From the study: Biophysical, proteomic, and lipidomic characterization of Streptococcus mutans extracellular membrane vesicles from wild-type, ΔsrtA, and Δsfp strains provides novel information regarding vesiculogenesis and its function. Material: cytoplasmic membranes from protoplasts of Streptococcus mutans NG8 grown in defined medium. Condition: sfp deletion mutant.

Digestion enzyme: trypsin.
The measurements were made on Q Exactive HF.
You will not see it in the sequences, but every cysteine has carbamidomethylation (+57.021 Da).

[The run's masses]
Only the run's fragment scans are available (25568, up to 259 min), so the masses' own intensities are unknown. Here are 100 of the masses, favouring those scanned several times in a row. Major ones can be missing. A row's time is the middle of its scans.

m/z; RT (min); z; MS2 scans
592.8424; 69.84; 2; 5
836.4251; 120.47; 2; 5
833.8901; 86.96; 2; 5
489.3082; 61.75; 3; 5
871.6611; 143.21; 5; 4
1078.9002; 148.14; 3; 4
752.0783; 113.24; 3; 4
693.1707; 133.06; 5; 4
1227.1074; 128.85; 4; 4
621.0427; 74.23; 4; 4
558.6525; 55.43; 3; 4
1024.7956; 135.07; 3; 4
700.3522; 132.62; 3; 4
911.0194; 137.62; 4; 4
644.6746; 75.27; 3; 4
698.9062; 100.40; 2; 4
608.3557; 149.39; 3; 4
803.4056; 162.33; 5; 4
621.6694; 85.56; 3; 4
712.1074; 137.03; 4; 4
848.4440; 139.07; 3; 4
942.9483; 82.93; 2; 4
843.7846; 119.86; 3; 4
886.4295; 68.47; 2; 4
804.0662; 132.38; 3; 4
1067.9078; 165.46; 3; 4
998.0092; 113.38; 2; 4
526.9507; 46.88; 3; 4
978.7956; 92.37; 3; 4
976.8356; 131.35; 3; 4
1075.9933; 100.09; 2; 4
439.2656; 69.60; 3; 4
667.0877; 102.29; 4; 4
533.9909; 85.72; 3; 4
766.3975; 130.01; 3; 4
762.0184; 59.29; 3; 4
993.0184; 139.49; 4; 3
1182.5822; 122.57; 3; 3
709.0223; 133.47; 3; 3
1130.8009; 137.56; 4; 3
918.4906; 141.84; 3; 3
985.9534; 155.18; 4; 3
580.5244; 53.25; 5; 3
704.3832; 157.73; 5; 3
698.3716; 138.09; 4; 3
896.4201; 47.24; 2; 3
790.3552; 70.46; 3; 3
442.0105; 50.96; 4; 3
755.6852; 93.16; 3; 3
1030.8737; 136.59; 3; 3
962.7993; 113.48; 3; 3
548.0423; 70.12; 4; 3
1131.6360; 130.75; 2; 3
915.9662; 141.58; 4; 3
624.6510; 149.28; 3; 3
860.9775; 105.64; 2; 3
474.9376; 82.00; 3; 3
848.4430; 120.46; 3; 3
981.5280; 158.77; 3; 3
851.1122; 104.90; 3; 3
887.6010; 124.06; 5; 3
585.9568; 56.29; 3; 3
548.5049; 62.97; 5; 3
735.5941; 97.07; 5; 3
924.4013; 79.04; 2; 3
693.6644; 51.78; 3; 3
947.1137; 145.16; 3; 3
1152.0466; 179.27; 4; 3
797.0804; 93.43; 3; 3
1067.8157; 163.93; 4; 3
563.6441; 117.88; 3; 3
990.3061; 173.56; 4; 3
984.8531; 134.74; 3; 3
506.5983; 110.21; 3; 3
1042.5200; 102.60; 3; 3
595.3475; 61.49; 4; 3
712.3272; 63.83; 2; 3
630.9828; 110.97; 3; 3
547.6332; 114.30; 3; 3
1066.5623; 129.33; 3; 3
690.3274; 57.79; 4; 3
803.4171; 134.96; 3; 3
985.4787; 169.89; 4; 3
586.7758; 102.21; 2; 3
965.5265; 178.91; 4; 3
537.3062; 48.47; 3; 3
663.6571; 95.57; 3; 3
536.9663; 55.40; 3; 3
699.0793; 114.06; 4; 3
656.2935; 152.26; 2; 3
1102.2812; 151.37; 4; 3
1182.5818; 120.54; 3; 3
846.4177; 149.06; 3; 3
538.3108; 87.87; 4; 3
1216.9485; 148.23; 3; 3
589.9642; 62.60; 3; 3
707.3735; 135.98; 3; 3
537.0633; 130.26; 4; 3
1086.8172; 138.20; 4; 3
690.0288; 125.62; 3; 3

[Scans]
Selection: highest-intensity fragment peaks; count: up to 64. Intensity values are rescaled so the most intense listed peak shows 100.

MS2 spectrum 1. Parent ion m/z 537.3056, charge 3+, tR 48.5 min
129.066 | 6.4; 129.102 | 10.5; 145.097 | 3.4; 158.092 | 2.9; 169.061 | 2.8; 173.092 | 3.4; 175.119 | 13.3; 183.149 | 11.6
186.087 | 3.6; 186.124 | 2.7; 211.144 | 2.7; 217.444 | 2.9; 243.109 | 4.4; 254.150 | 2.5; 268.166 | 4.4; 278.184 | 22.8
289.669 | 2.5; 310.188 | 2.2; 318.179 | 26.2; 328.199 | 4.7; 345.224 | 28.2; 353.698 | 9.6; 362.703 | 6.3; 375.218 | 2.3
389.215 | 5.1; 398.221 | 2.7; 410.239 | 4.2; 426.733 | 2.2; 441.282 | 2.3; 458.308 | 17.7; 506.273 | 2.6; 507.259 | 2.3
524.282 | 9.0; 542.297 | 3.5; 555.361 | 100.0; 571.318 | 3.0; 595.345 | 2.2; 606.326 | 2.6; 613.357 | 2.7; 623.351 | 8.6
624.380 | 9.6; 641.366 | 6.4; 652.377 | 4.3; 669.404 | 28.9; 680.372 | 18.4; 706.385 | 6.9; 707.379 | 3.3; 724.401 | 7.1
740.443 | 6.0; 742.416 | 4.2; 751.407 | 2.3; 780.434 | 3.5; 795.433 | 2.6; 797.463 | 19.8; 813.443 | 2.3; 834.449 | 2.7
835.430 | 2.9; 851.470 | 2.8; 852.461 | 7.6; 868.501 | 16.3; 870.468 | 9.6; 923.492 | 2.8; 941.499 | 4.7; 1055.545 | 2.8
Match: EGLKNVTAGANPIGIR
Assignment confidence: 0.99
Matched peaks: 555.361 is y5, 669.404 is y6, 345.224 is y3, 278.184 is y5(2+), 797.463 is y8, 458.308 is y4, 868.501 is y9, 175.119 is y1, 183.149 is internal PI-28, 870.468 is b9, 524.282 is b5-18, 623.351 is b6-18, 852.461 is b9-18, 724.401 is b7-18, 641.366 is b6, 129.066 is internal AG, 362.703 is b7-18(2+), 740.443 is y7, 941.499 is b10, 328.199 is y3-17, 243.109 is internal GAN, 268.166 is internal PIG, 652.377 is y6-17, 410.239 is b4-18, 742.416 is b7, 186.087 is internal AN, 780.434 is y8-17, 542.297 is b5, 173.092 is internal TA, 145.097 is internal TA-28, 158.092 is y1-17, 169.061 is b2-18, 851.470 is y9-17, 1055.545 is b11, 923.492 is b10-18, 211.144 is internal PI, 398.221 is b8-18(2+), 795.433 is b8-18, 813.443 is b8, 441.282 is y4-17, 426.733 is b9-18(2+)

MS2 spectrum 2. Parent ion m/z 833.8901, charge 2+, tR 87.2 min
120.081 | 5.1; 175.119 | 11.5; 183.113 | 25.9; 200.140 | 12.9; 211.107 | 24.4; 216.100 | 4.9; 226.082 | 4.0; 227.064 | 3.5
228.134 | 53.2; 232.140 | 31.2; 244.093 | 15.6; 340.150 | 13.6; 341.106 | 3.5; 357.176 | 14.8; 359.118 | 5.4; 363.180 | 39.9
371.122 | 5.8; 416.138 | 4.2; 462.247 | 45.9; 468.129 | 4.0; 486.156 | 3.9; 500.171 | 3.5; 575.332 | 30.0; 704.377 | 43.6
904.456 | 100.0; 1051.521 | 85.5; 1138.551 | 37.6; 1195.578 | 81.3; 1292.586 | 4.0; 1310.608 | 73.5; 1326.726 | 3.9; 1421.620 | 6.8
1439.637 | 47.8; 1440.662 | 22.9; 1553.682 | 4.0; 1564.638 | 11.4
Match: LNEDGSFAEEIVMGR
Assignment confidence: 0.99
Matched peaks: 904.456 is y8, 1051.521 is y9, 1195.578 is y11, 1310.608 is y12, 228.134 is b2, 1439.637 is y13, 462.247 is y4, 704.377 is y6, 363.180 is y3, 1138.551 is y10, 232.140 is y2, 575.332 is y5, 211.107 is b2-17, 244.093 is internal NE, 357.176 is b3, 340.150 is b3-17, 200.140 is a2, 175.119 is y1, 1421.620 is y13-18, 359.118 is internal NED, 120.081 is Imm-F, 216.100 is internal NE-28, 416.138 is internal NEDG, 226.082 is internal NE-18, 1292.586 is y12-18, 1553.682 is y14, 341.106 is internal NED-18

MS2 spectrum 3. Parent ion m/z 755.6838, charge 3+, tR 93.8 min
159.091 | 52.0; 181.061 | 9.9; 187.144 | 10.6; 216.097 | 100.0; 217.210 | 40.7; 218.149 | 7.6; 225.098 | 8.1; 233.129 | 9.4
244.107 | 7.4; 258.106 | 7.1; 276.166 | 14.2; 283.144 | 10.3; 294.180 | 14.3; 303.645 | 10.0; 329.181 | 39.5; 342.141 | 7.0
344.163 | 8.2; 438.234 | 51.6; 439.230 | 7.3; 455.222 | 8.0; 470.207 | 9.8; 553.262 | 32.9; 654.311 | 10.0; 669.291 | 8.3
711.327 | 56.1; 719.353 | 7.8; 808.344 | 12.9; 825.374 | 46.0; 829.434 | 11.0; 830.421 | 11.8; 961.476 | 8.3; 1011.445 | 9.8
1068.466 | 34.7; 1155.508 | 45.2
Match: SQIYSGPYTLSGWNGTN(deam)GSFK
Assignment confidence: 0.99
Matched peaks: 216.097 is b2, 711.327 is y7, 159.091 is Imm-W, 438.234 is y4, 825.374 is y8, 1155.508 is y11, 329.181 is b3, 1068.466 is y10, 553.262 is y5, 294.180 is y2, 808.344 is y8-17, 654.311 is y6, 1011.445 is y9, 244.107 is internal GW

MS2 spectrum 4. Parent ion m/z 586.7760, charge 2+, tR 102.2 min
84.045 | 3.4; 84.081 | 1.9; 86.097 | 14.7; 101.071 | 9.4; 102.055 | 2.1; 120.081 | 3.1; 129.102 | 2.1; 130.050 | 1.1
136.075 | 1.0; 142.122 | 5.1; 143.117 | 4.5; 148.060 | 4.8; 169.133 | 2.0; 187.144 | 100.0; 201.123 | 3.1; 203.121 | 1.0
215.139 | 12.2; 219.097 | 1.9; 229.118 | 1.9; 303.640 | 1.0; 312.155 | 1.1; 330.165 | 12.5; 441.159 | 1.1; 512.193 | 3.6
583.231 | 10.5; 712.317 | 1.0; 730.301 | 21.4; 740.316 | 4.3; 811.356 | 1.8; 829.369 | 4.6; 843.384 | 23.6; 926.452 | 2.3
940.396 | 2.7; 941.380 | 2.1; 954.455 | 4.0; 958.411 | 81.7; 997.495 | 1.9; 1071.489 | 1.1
Match: TIDLFAAAEAE and a sodium ion in place of a proton (+21.982 Da), position not fixed by the fragments
Assignment confidence: 0.90
Matched peaks: 187.144 is a2, 958.411 is y9, 843.384 is y8, 730.301 is y7, 86.097 is Imm-L/I, 330.165 is b3, 215.139 is b2, 583.231 is y6, 148.060 is y1, 954.455 is b9, 512.193 is y5, 84.045 is Imm-E-18, 120.081 is Imm-F, 201.123 is internal ID-28, 940.396 is y9-18, 926.452 is a9, 102.055 is Imm-E, 219.097 is y2, 229.118 is internal ID, 130.050 is y1-18, 1071.489 is y10, 312.155 is b3-18, 441.159 is y4

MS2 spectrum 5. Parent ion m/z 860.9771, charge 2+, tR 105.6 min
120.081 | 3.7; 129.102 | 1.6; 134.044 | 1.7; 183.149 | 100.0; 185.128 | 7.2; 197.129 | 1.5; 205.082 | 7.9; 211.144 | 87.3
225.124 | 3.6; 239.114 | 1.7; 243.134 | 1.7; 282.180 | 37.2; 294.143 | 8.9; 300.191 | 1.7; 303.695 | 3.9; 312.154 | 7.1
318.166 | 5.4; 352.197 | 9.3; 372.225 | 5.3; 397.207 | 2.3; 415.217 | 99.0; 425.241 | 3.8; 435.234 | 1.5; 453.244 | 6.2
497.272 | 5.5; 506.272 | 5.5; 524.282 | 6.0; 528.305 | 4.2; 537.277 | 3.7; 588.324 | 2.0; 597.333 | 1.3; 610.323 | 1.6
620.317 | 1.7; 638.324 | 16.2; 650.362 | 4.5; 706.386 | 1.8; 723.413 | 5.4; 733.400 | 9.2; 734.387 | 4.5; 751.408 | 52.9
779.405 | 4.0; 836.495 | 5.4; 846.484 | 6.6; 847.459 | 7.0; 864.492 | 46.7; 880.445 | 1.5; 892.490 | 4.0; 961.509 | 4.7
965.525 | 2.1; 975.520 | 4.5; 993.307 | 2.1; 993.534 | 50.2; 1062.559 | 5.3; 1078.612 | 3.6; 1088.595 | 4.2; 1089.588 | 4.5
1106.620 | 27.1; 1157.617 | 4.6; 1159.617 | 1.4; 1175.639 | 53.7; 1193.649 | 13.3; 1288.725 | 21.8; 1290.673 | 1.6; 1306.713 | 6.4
Match: TLHTANLIEISIPIAD
Assignment confidence: 0.99
Matched peaks: 183.149 is internal IP-28, 415.217 is y4, 211.144 is internal IP, 1175.639 is b11-18, 751.408 is b7, 993.534 is b9, 864.492 is b8, 282.180 is internal PIA, 1106.620 is b10, 1288.725 is b12-18, 638.324 is b6, 1193.649 is b11, 352.197 is b3, 733.400 is b7-18, 205.082 is y2, 185.128 is internal IA, 847.459 is b8-17, 846.484 is b8-18, 453.244 is b4, 524.282 is b5, 506.272 is b5-18, 497.272 is b9(2+), 318.166 is y3, 836.495 is a8, 723.413 is a7, 734.387 is b7-17, 975.520 is b9-18, 1089.588 is b10-17, 528.305 is y5, 225.124 is internal IE-18, 397.207 is y4-18, 588.324 is b11-18(2+), 239.114 is internal HT, 243.134 is internal IE, 620.317 is b6-18, 134.044 is y1, 435.234 is b4-18, 197.129 is b2-18, 597.333 is b11(2+)

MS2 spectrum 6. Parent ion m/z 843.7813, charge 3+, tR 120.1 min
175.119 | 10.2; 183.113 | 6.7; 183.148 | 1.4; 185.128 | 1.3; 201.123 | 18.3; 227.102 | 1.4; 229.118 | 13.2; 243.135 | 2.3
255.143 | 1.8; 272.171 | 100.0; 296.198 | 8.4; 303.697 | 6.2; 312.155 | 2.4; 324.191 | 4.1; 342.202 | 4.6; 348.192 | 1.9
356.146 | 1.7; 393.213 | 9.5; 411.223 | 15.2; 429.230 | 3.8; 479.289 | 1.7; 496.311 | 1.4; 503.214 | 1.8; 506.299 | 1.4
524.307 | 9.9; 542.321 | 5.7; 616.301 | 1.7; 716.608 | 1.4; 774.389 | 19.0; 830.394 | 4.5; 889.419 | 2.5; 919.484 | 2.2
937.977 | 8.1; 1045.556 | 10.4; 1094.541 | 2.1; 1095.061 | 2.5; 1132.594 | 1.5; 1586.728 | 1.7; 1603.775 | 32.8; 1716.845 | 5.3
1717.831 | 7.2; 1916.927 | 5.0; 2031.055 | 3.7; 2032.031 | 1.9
Match: EVISLIPEEFIVDGFQGIRDPR
Assignment confidence: 0.90
Matched peaks: 272.171 is y2, 201.123 is a2, 411.223 is b4-18, 229.118 is b2, 1045.556 is y9, 175.119 is y1, 524.307 is b5-18, 937.977 is y16(2+), 542.321 is b5, 342.202 is b3, 324.191 is b3-18, 429.230 is b4, 255.143 is y2-17, 503.214 is internal PEEF, 616.301 is internal PEEFI, 356.146 is internal PEE, 227.102 is internal PE

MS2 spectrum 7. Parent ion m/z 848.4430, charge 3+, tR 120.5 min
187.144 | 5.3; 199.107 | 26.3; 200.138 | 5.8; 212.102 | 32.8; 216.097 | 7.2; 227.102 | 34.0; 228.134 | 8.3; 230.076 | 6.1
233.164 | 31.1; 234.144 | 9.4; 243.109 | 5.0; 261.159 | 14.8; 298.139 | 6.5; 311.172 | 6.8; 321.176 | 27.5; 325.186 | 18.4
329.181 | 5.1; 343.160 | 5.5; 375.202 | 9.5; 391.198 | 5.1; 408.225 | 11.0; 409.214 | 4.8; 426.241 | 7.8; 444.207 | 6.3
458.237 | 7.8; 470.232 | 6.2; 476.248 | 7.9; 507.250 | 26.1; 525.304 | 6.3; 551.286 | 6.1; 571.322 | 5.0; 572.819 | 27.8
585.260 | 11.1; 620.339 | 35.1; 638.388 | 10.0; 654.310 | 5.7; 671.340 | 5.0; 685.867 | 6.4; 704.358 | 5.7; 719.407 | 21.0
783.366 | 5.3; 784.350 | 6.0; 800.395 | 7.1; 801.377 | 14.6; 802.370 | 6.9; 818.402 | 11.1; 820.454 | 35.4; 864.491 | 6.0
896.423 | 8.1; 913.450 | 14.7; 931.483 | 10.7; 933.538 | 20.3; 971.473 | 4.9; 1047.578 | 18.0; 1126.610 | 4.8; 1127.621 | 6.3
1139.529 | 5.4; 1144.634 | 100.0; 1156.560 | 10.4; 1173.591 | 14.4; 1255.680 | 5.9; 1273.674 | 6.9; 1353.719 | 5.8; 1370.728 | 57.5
Match: FLNTLDNIGNAPEPNLTVLWSSK
Assignment confidence: 0.99
Matched peaks: 1144.634 is y10, 1370.728 is y12, 820.454 is y7, 620.339 is y5, 227.102 is internal PE, 212.102 is internal PN, 233.164 is a2, 572.819 is y10(2+), 321.176 is y3, 199.107 is internal PE-28, 507.250 is y4, 719.407 is y6, 933.538 is y8, 325.186 is internal PNL, 1047.578 is y9, 261.159 is b2, 801.377 is b7-17, 1173.591 is b11, 818.402 is b7, 931.483 is b8, 1156.560 is b11-17, 638.388 is internal PNLTVL, 375.202 is b3, 234.144 is y2, 228.134 is internal LN, 476.248 is b4, 458.237 is b4-18, 216.097 is internal NT, 800.395 is b7-18, 1273.674 is y11, 311.172 is internal LNT-18, 298.139 is internal APE, 685.867 is y12(2+), 444.207 is internal NTLD, 525.304 is internal PNLTV, 230.076 is internal DN, 200.138 is internal LN-28, 704.358 is b6, 343.160 is internal LDN, 329.181 is internal LNT, 571.322 is b5-18, 243.109 is internal GNA, 971.473 is b9-17

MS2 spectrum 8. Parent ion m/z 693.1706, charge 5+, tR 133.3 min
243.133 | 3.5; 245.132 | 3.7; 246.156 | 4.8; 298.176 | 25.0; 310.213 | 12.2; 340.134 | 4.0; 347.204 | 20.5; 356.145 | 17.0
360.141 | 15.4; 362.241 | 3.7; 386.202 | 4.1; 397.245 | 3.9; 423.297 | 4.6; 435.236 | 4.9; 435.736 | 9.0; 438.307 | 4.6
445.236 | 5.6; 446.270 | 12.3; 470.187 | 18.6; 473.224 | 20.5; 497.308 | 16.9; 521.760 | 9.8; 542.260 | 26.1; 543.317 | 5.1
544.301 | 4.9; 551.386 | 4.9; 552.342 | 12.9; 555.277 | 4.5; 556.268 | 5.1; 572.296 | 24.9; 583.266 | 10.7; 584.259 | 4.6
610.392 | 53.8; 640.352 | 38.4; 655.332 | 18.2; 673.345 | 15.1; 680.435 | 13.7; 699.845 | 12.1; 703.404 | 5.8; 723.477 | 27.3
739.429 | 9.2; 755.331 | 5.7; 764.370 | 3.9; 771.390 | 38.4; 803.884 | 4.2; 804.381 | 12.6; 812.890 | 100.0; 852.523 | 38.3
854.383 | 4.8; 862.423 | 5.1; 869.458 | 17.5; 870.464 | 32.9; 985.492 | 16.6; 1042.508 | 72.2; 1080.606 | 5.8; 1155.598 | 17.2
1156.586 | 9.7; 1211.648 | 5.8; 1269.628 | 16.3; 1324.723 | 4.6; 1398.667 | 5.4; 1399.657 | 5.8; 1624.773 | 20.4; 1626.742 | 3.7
Match: TAKPVILEPMMLVTITVPEENLGDVMGHVTAR
Assignment confidence: 0.99
Matched peaks: 812.890 is y15(2+), 1042.508 is y10, 610.392 is b6, 640.352 is y6, 771.390 is y7, 852.523 is b8, 870.464 is y8, 723.477 is b7, 542.260 is y15(3+), 298.176 is internal TVP, 572.296 is internal PMMLV, 347.204 is y3, 473.224 is internal PMML, 1624.773 is y15, 470.187 is internal PEEN, 1155.598 is y11, 356.145 is internal PEE, 497.308 is b5, 985.492 is y9, 1269.628 is y12, 360.141 is internal PMM, 673.345 is internal PMMLVT, 552.342 is internal PVILE, 804.381 is y15-17(2+), 446.270 is y4, 310.213 is internal PVI, 699.845 is y13(2+), 521.760 is y10(2+), 435.736 is y8(2+), 1211.648 is b11, 1080.606 is b10, 703.404 is b13-18(2+), 1398.667 is y13, 862.423 is y16(2+), 246.156 is y2, 438.307 is internal KPVI, 1324.723 is b12, 423.297 is internal PVIL, 803.884 is y15-18(2+), 386.202 is y7(2+), 764.370 is y14(2+), 245.132 is internal ML, 362.241 is b7(2+), 243.133 is internal LE

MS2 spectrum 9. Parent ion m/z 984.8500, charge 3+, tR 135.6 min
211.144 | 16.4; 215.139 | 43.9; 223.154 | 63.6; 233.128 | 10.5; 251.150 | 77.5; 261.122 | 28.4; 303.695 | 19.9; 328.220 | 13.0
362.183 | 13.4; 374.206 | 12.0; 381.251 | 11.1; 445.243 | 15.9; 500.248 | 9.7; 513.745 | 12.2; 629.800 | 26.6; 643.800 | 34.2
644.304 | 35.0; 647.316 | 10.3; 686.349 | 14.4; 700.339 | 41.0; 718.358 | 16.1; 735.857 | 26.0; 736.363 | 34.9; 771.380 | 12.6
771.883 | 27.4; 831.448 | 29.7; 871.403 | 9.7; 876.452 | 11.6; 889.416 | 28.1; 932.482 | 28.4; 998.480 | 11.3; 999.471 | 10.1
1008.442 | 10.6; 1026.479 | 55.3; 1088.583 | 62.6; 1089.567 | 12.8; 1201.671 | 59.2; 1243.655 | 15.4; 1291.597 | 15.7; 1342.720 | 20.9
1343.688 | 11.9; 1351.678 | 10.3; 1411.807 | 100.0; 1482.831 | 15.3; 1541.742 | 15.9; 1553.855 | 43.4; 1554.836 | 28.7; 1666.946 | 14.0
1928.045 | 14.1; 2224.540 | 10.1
Match: HLEFFNTHPYIAAPILGVTLALEEEK
Assignment confidence: 0.90
Matched peaks: 1411.807 is y13, 251.150 is b2, 223.154 is a2, 1088.583 is y10, 1201.671 is y11, 1026.479 is b8, 215.139 is internal TL, 1553.855 is y15, 700.339 is b11(2+), 644.304 is b10(2+) M+1, 736.363 is b12(2+) M+1, 643.800 is b10(2+), 831.448 is y7, 932.482 is y8, 261.122 is internal PY, 889.416 is b7, 735.857 is b12(2+), 1342.720 is y24-18(2+), 211.144 is internal PI, 718.358 is y6, 445.243 is internal PYIA, 1541.742 is b13, 1482.831 is y14, 1666.946 is y16, 362.183 is b3-18, 771.380 is b13(2+), 513.745 is b8(2+), 374.206 is internal PYI, 876.452 is b15(2+), 998.480 is a8, 381.251 is internal PILG, 233.128 is internal PY-28, 647.316 is y5, 871.403 is b7-18

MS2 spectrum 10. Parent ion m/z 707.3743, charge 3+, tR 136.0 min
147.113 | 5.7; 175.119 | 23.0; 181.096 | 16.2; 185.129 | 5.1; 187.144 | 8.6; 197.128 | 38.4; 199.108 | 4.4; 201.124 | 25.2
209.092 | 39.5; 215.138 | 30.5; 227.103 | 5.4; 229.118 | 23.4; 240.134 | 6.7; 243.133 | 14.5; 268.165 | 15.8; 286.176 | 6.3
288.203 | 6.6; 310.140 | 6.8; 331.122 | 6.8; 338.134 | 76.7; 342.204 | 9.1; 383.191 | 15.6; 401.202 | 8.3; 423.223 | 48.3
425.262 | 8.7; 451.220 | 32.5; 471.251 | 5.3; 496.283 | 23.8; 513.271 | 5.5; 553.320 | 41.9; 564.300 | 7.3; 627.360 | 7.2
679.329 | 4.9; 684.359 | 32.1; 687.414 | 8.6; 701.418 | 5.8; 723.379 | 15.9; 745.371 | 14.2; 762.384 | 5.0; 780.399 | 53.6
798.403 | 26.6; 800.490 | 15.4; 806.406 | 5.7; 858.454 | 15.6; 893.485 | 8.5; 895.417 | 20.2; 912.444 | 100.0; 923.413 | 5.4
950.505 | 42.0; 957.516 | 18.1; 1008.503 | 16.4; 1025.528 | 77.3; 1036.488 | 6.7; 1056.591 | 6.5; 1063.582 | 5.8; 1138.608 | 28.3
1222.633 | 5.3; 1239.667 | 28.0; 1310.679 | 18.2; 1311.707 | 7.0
Match: EPEIIDIATLLNNMGAHIR
Assignment confidence: 0.99
Matched peaks: 912.444 is y8, 1025.528 is y9, 338.134 is b3-18, 553.320 is y5, 209.092 is b2-18, 197.128 is internal TL-18, 451.220 is b4-18, 684.359 is y6, 215.138 is internal TL, 1138.608 is y10, 1239.667 is y11, 798.403 is y7, 201.124 is internal ID-28, 229.118 is internal ID, 175.119 is y1, 895.417 is y8-17, 1310.679 is y12, 1008.503 is y9-17, 268.165 is internal IAT-18, 243.133 is internal EI, 342.204 is internal IID, 425.262 is y3, 187.144 is internal TL-28, 401.202 is internal DIAT, 564.300 is b5-18, 288.203 is y2, 286.176 is internal IAT, 513.271 is y9(2+), 227.103 is b2, 1222.633 is y11-17, 185.129 is internal IA, 679.329 is b6-18, 199.108 is a2

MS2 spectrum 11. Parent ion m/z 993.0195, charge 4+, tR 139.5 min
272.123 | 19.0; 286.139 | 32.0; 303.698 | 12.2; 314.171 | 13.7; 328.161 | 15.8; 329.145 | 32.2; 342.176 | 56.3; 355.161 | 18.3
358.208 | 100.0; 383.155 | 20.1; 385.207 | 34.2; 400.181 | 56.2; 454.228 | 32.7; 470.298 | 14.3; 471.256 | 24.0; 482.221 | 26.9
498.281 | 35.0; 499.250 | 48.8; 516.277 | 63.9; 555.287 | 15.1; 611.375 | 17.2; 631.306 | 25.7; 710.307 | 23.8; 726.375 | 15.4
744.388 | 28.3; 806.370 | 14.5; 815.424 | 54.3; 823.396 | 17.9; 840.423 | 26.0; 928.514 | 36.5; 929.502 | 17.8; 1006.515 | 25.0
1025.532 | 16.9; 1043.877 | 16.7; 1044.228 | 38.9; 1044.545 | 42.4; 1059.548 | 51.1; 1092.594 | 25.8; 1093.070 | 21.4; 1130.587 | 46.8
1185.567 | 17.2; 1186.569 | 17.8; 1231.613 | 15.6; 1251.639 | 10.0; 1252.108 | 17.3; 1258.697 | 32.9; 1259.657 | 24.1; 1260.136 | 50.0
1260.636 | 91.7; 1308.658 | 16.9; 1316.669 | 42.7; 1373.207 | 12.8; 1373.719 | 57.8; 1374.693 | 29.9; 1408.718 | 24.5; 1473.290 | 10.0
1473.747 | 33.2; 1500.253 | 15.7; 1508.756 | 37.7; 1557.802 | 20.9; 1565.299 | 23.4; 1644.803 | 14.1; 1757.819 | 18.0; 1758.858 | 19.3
Match: AVDNVNNIIAEALIGYDVRDQQAIDKAMIALDGTPNK
Assignment confidence: 0.99
Matched peaks: 358.208 is y3, 1260.636 is y23(2+) M+1, 516.277 is y5, 1373.719 is y13, 342.176 is internal NNI, 400.181 is b4, 815.424 is y8, 1059.548 is y10, 1260.136 is y23(2+), 499.250 is b5, 1130.587 is y11, 1316.669 is y24(2+), 1508.756 is y28(2+), 928.514 is y9, 385.207 is internal IAEA, 1258.697 is y12, 329.145 is internal VDN, 286.139 is b3, 744.388 is y7, 482.221 is b5-17, 840.423 is b8, 1092.594 is y20(2+), 631.306 is y6, 1006.515 is b10-18, 1408.718 is y26(2+), 471.256 is a5, 710.307 is b7-17, 1565.299 is y29(2+), 1557.802 is y15, 383.155 is b4-17, 272.123 is internal AEA, 823.396 is b8-17, 1043.877 is y29(3+), 328.161 is internal NVN, 1500.253 is y28-17(2+), 1231.613 is y22(2+), 726.375 is y7-18, 314.171 is internal IAE, 1373.207 is y25(2+), 1251.639 is y23-17(2+)

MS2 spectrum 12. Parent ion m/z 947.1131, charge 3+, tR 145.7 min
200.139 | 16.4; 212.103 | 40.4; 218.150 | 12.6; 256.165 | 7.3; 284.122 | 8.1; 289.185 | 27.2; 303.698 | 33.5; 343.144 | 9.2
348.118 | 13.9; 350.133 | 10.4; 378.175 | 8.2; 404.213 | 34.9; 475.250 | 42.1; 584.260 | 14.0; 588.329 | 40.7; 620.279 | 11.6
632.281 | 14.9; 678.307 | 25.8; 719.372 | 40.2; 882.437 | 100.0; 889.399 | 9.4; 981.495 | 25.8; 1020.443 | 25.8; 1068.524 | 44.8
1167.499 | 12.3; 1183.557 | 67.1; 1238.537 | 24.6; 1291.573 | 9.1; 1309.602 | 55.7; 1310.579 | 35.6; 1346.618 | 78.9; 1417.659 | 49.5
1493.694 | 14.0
Match: AKYGEEPNMFAALAYDSVYMIADAAK
Assignment confidence: 0.99
Matched peaks: 882.437 is y8, 1346.618 is y12, 1183.557 is y11, 1309.602 is b12, 1417.659 is y13, 1068.524 is y10, 475.250 is y5, 588.329 is y6, 212.103 is internal PN, 719.372 is y7, 404.213 is y4, 289.185 is y3, 981.495 is y9, 678.307 is b6, 1020.443 is b9, 1238.537 is b11, 200.139 is b2, 632.281 is internal PNMFAA, 584.260 is b10(2+), 1493.694 is b14, 218.150 is y2, 1167.499 is b10, 350.133 is internal YGE, 889.399 is b8, 343.144 is internal PNM, 1291.573 is b12-18, 256.165 is internal AAL

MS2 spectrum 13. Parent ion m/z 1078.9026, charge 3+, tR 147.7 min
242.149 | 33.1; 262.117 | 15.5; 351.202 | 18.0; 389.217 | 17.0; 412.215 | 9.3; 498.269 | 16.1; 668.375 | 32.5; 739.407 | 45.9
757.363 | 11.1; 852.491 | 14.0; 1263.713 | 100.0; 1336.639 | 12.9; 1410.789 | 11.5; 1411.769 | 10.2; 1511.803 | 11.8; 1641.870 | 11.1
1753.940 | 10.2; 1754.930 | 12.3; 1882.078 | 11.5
Match: QLFNSTTANYNVKLETFPSNLIAGLFGFK
Assignment confidence: 0.90
Matched peaks: 1263.713 is y12, 739.407 is y7, 242.149 is b2, 668.375 is y6, 351.202 is y3, 389.217 is b3, 498.269 is y4, 262.117 is internal FN, 852.491 is y8, 1336.639 is b12-17, 1754.930 is y16 M+1, 1511.803 is y14, 1410.789 is y13, 1882.078 is y17, 1753.940 is y16, 412.215 is internal PSNL

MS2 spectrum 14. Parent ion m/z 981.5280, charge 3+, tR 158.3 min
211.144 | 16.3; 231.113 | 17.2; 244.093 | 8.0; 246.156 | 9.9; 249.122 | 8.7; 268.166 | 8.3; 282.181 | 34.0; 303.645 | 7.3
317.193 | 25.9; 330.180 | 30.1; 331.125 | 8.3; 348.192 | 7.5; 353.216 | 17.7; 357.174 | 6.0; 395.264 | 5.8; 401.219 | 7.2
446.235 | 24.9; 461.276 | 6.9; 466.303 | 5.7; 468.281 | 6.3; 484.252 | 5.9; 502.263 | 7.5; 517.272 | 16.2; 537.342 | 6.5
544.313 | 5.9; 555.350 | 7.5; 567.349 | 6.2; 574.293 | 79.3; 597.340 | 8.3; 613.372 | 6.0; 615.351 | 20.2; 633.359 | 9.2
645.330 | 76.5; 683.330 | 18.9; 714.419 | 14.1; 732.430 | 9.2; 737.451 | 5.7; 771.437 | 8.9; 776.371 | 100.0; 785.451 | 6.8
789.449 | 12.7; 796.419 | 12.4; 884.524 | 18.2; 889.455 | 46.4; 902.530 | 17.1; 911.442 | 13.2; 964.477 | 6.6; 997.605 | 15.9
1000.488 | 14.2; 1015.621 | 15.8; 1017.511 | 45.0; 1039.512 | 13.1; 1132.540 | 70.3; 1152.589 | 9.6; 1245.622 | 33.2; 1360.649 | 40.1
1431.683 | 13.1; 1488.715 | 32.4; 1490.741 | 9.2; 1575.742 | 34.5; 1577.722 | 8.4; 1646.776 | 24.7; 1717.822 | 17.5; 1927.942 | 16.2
Match: FTVLTAVGLLPIAASGADLDQLMAGAEAAR
Assignment confidence: 0.99
Matched peaks: 776.371 is y8, 574.293 is y6, 645.330 is y7, 1132.540 is y11, 889.455 is y9, 1017.511 is y10, 1360.649 is y13, 1575.742 is y16, 282.181 is internal PIA, 1245.622 is y12, 1488.715 is y15, 330.180 is b3-18, 317.193 is y3, 446.235 is y4, 1646.776 is y17, 615.351 is b6-18, 884.524 is b9-18, 353.216 is internal PIAA, 1717.822 is y18, 231.113 is b2-18, 902.530 is b9, 211.144 is internal LP, 1927.942 is y20, 517.272 is y5, 997.605 is b10-18, 1015.621 is b10, 1000.488 is y10-17, 714.419 is b7-18, 1431.683 is y14, 789.449 is b8, 246.156 is y2, 633.359 is b6, 732.430 is b7, 771.437 is b8-18, 249.122 is b2, 331.125 is internal SGAD, 244.093 is internal DQ, 348.192 is b3, 461.276 is b4, 964.477 is y20(2+), 357.174 is internal LDQ, 544.313 is b5-18, 395.264 is internal LPIA

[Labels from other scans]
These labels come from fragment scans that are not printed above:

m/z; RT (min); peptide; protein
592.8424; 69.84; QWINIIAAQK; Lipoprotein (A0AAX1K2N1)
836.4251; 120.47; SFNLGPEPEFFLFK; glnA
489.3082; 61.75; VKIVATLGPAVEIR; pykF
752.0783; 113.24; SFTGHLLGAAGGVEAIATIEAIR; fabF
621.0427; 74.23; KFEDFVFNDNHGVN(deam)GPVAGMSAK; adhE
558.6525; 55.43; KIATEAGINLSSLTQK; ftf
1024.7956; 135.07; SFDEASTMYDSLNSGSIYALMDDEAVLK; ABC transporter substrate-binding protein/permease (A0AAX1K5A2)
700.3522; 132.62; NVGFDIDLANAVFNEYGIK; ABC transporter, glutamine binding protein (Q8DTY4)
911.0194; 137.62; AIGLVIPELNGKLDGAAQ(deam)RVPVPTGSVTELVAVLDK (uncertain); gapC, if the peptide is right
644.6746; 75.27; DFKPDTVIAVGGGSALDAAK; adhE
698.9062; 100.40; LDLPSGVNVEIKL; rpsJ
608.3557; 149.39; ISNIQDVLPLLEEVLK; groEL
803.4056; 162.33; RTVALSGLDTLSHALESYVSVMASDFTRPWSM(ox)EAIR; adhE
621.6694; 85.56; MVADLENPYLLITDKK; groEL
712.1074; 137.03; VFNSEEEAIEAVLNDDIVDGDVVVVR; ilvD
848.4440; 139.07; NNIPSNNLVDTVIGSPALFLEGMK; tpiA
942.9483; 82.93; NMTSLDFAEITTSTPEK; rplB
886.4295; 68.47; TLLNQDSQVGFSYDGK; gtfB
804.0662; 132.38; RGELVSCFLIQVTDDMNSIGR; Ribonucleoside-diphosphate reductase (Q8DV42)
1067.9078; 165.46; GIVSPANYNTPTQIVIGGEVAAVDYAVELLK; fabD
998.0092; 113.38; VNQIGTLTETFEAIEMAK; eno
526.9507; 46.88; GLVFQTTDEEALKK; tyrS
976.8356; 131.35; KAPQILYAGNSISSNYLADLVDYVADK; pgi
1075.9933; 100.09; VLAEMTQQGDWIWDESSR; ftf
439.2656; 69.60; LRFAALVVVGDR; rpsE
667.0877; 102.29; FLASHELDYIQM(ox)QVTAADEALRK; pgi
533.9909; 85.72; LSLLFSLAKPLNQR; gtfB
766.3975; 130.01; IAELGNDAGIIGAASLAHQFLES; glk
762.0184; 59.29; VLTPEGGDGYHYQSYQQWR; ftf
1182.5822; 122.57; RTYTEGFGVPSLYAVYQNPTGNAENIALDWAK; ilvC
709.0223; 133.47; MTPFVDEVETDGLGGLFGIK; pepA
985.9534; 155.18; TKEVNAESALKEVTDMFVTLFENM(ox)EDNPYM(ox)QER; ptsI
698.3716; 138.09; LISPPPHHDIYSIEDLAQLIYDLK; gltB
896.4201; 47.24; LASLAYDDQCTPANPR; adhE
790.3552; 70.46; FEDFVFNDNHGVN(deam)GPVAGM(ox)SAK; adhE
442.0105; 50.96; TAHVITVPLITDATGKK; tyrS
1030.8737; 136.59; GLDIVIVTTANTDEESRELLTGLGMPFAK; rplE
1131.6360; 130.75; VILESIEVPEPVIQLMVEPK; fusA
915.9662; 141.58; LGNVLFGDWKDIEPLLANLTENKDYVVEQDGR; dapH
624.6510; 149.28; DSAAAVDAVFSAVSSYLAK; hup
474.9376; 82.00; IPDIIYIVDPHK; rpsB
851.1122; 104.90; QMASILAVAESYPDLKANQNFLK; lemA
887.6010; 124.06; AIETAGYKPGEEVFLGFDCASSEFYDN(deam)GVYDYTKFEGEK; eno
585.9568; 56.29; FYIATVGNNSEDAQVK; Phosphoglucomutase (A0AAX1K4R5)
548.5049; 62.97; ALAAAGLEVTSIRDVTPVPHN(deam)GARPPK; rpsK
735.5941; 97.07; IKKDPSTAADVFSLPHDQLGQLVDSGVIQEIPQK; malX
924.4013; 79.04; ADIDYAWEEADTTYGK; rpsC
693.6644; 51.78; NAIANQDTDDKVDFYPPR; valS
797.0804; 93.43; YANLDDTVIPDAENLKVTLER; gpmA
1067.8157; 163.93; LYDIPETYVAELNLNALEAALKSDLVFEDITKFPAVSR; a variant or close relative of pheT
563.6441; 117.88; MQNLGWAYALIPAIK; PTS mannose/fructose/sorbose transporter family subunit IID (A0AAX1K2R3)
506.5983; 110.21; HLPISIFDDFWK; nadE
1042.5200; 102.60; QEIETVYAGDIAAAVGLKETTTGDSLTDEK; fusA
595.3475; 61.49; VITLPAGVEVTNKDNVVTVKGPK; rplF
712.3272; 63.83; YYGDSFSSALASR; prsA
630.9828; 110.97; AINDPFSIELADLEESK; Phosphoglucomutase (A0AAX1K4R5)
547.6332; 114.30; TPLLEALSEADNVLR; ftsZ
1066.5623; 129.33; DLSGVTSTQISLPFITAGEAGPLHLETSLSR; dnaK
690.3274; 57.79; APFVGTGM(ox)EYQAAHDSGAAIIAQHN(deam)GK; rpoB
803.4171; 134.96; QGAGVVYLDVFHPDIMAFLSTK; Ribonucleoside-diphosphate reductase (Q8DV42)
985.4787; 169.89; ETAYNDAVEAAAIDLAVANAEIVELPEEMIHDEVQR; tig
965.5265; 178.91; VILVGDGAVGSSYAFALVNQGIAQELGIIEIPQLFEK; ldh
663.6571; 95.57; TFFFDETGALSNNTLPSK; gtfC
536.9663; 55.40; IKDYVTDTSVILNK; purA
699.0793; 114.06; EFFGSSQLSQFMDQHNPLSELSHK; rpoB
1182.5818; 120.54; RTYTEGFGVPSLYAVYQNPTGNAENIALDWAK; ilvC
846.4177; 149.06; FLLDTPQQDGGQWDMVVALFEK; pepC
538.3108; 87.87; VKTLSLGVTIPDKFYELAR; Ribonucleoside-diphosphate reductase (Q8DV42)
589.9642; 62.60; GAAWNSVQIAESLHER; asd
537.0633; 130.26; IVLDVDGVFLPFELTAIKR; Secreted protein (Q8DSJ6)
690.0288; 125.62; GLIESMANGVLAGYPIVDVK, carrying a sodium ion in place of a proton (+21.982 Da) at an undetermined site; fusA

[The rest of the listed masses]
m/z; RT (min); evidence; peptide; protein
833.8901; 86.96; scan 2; LNEDGSFAEEIVMGR; rpoB
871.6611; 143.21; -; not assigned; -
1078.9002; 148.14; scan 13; QLFNSTTANYNVKLETFPSNLIAGLFGFK; lemA
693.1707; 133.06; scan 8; TAKPVILEPMMLVTITVPEENLGDVMGHVTAR; fusA
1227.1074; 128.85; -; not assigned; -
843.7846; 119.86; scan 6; EVISLIPEEFIVDGFQGIRDPR; ftsA
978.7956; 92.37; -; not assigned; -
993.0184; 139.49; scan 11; AVDNVNNIIAEALIGYDVRDQQAIDKAMIALDGTPNK; eno
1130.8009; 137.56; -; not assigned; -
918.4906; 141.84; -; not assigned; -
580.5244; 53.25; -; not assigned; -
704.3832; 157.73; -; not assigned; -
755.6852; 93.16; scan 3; SQIYSGPYTLSGWNGTN(deam)GSFK; oppA
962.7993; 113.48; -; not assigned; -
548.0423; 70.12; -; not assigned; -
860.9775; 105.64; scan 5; TLHTANLIEISIPIAD; DUF1827 family protein (A0AAX1JZI8)
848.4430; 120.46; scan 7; FLNTLDNIGNAPEPNLTVLWSSK; pfl
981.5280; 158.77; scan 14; FTVLTAVGLLPIAASGADLDQLMAGAEAAR; pgi
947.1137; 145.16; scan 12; AKYGEEPNMFAALAYDSVYMIADAAK; ABC transporter substrate-binding protein (A0AAX1K2I9)
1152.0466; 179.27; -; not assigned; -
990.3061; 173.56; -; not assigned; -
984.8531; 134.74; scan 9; HLEFFNTHPYIAAPILGVTLALEEEK; PTS mannose/fructose/sorbose transporter family subunit IID (A0AAX1K2R3)
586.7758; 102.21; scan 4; TIDLFAAAEAE + a sodium ion in place of a proton (+21.982 Da) (site open); rplW
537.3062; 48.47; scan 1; EGLKNVTAGANPIGIR; groEL
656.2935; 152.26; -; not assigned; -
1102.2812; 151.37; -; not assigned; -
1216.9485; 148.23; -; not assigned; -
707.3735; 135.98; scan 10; EPEIIDIATLLNNMGAHIR; murA2
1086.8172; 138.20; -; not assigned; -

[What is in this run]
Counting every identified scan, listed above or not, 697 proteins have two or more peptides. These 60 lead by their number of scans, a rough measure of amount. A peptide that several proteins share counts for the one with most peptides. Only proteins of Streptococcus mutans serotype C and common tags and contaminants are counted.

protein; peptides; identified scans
Glyceraldehyde-3-phosphate dehydrogenase (gapC, Q8DVV3); 39; 1284
Enolase (eno, Q8DTS9); 38; 654
Aldehyde-alcohol dehydrogenase (adhE, A0AAX1K2M4); 64; 602
Chaperonin GroEL (groEL, Q8CWW6); 47; 308
Elongation factor Tu (tuf, P72483); 22; 292
DNA-directed RNA polymerase subunit beta' (rpoC, Q8DS47); 74; 290
Glucosyltransferase-I (gtfB, P08987); 69; 270
2,3-bisphosphoglycerate-dependent phosphoglycerate mutase (gpmA, P59161); 24; 254
Glucose-6-phosphate isomerase (pgi, Q9X670); 31; 240
Levansucrase (ftf, P11701); 34; 236
Pyruvate kinase (pykF, Q8DTX7); 32; 227
Elongation factor G (fusA, Q8DVV4); 38; 196
DNA-directed RNA polymerase subunit beta (rpoB, Q8DS46); 52; 193
Phosphoglycerate kinase (pgk, Q8DVV2); 38; 184
Phosphoenolpyruvate-protein phosphotransferase (ptsI, P45595); 37; 171
ATP-dependent zinc metalloprotease FtsH (ftsH, Q8DWM7); 34; 143
Phosphoglucomutase (IGS65_002860, A0AAX1K4R5); 42; 141
Chaperone protein DnaK (dnaK, O06942); 35; 136
Formate acetyltransferase (pfl, Q59934); 38; 129
Small ribosomal subunit protein uS2 (rpsB, Q8DS11); 23; 125
Maltose/maltodextrin ABC transporter, sugar-binding protein MalX (malX, Q8DT28); 24; 113
3-oxoacyl-[acyl-carrier-protein] synthase 2 (fabF, A0AAX1K2D4); 22; 109
Large ribosomal subunit protein uL5 (rplE, Q8DS25); 15; 105
ATP synthase subunit beta (atpD, P95789); 32; 103
Leucine--tRNA ligase (leuS, Q8DS85); 31; 103
Ketol-acid reductoisomerase (NADP(+)) (ilvC, Q8DW43); 21; 103
Triosephosphate isomerase (tpiA, P72484); 13; 102
Glucosyltransferase-SI (gtfC, P13470); 25; 94
Foldase protein PrsA (prsA, Q8CVC6); 23; 94
Large ribosomal subunit protein uL2 (rplB, A0AAX1K108); 11; 93
Dihydroxy-acid dehydratase (ilvD, Q8DRT7); 19; 90
L-lactate dehydrogenase (ldh, P26283); 20; 87
NADP-dependent glyceraldehyde-3-phosphate dehydrogenase (gapN, Q59931); 27; 84
Small ribosomal subunit protein uS4 (rpsD, P59133); 15; 82
Phosphate acetyltransferase (pta, A0AAX1K515); 17; 81
Adenylate kinase (adk, Q8DS33); 21; 77
LemA family protein (lemA, Q93D94); 19; 77
Large ribosomal subunit protein uL4 (rplD, A0AAX1K1J5); 11; 77
Isoleucine--tRNA ligase (ileS, Q8DVD3); 25; 75
D-3-phosphoglycerate dehydrogenase (IGS65_000500, A0AAX1K2S6); 25; 73
Transketolase (tkt, Q8DW01); 24; 73
Ribonucleoside-diphosphate reductase (SMU_668c, Q8DV42); 29; 72
ATP-dependent 6-phosphofructokinase (pfkA, Q8DTX6); 15; 72
Acetate kinase (ackA, Q8DS57); 23; 70
Clp-like ATP-dependent protease, ATP-binding subunit (clp, Q8DUH3); 35; 69
Malolactic enzyme (IGS65_008360, A0AAX1K1Q5); 23; 69
ABC transporter substrate-binding protein/permease (IGS65_004085, A0AAX1K5A2); 22; 69
Large ribosomal subunit protein uL3 (rplC, Q8DS16); 5; 69
Alpha-1,4 glucan phosphorylase (IGS65_001035, A0AAX1K3M9); 31; 67
Phenylalanine--tRNA ligase beta subunit (pheT, Q8CWX2); 28; 67
Cell division protein FtsZ (ftsZ, Q8DVD9); 17; 67
Serine protease HtrA (htrA, Q8DRQ6); 22; 66
Probable nitronate monooxygenase (fabK, A0AAX1K2D7); 14; 66
Inosine-5'-monophosphate dehydrogenase (guaB, A0AAX1K1D5); 22; 64
Lipoprotein (IGS65_008920, A0AAX1K2N1); 15; 63
Phosphoenolpyruvate carboxylase (ppc, Q8DV10); 27; 62
Septation ring formation regulator EzrA (ezrA, Q8DTQ3); 26; 62
Cell division protein FtsA (ftsA, A0AAX1JZP4); 16; 61
Small ribosomal subunit protein uS5 (rpsE, P59125); 9; 61
Fructose-bisphosphate aldolase (fbaA, Q8DWG0); 12; 60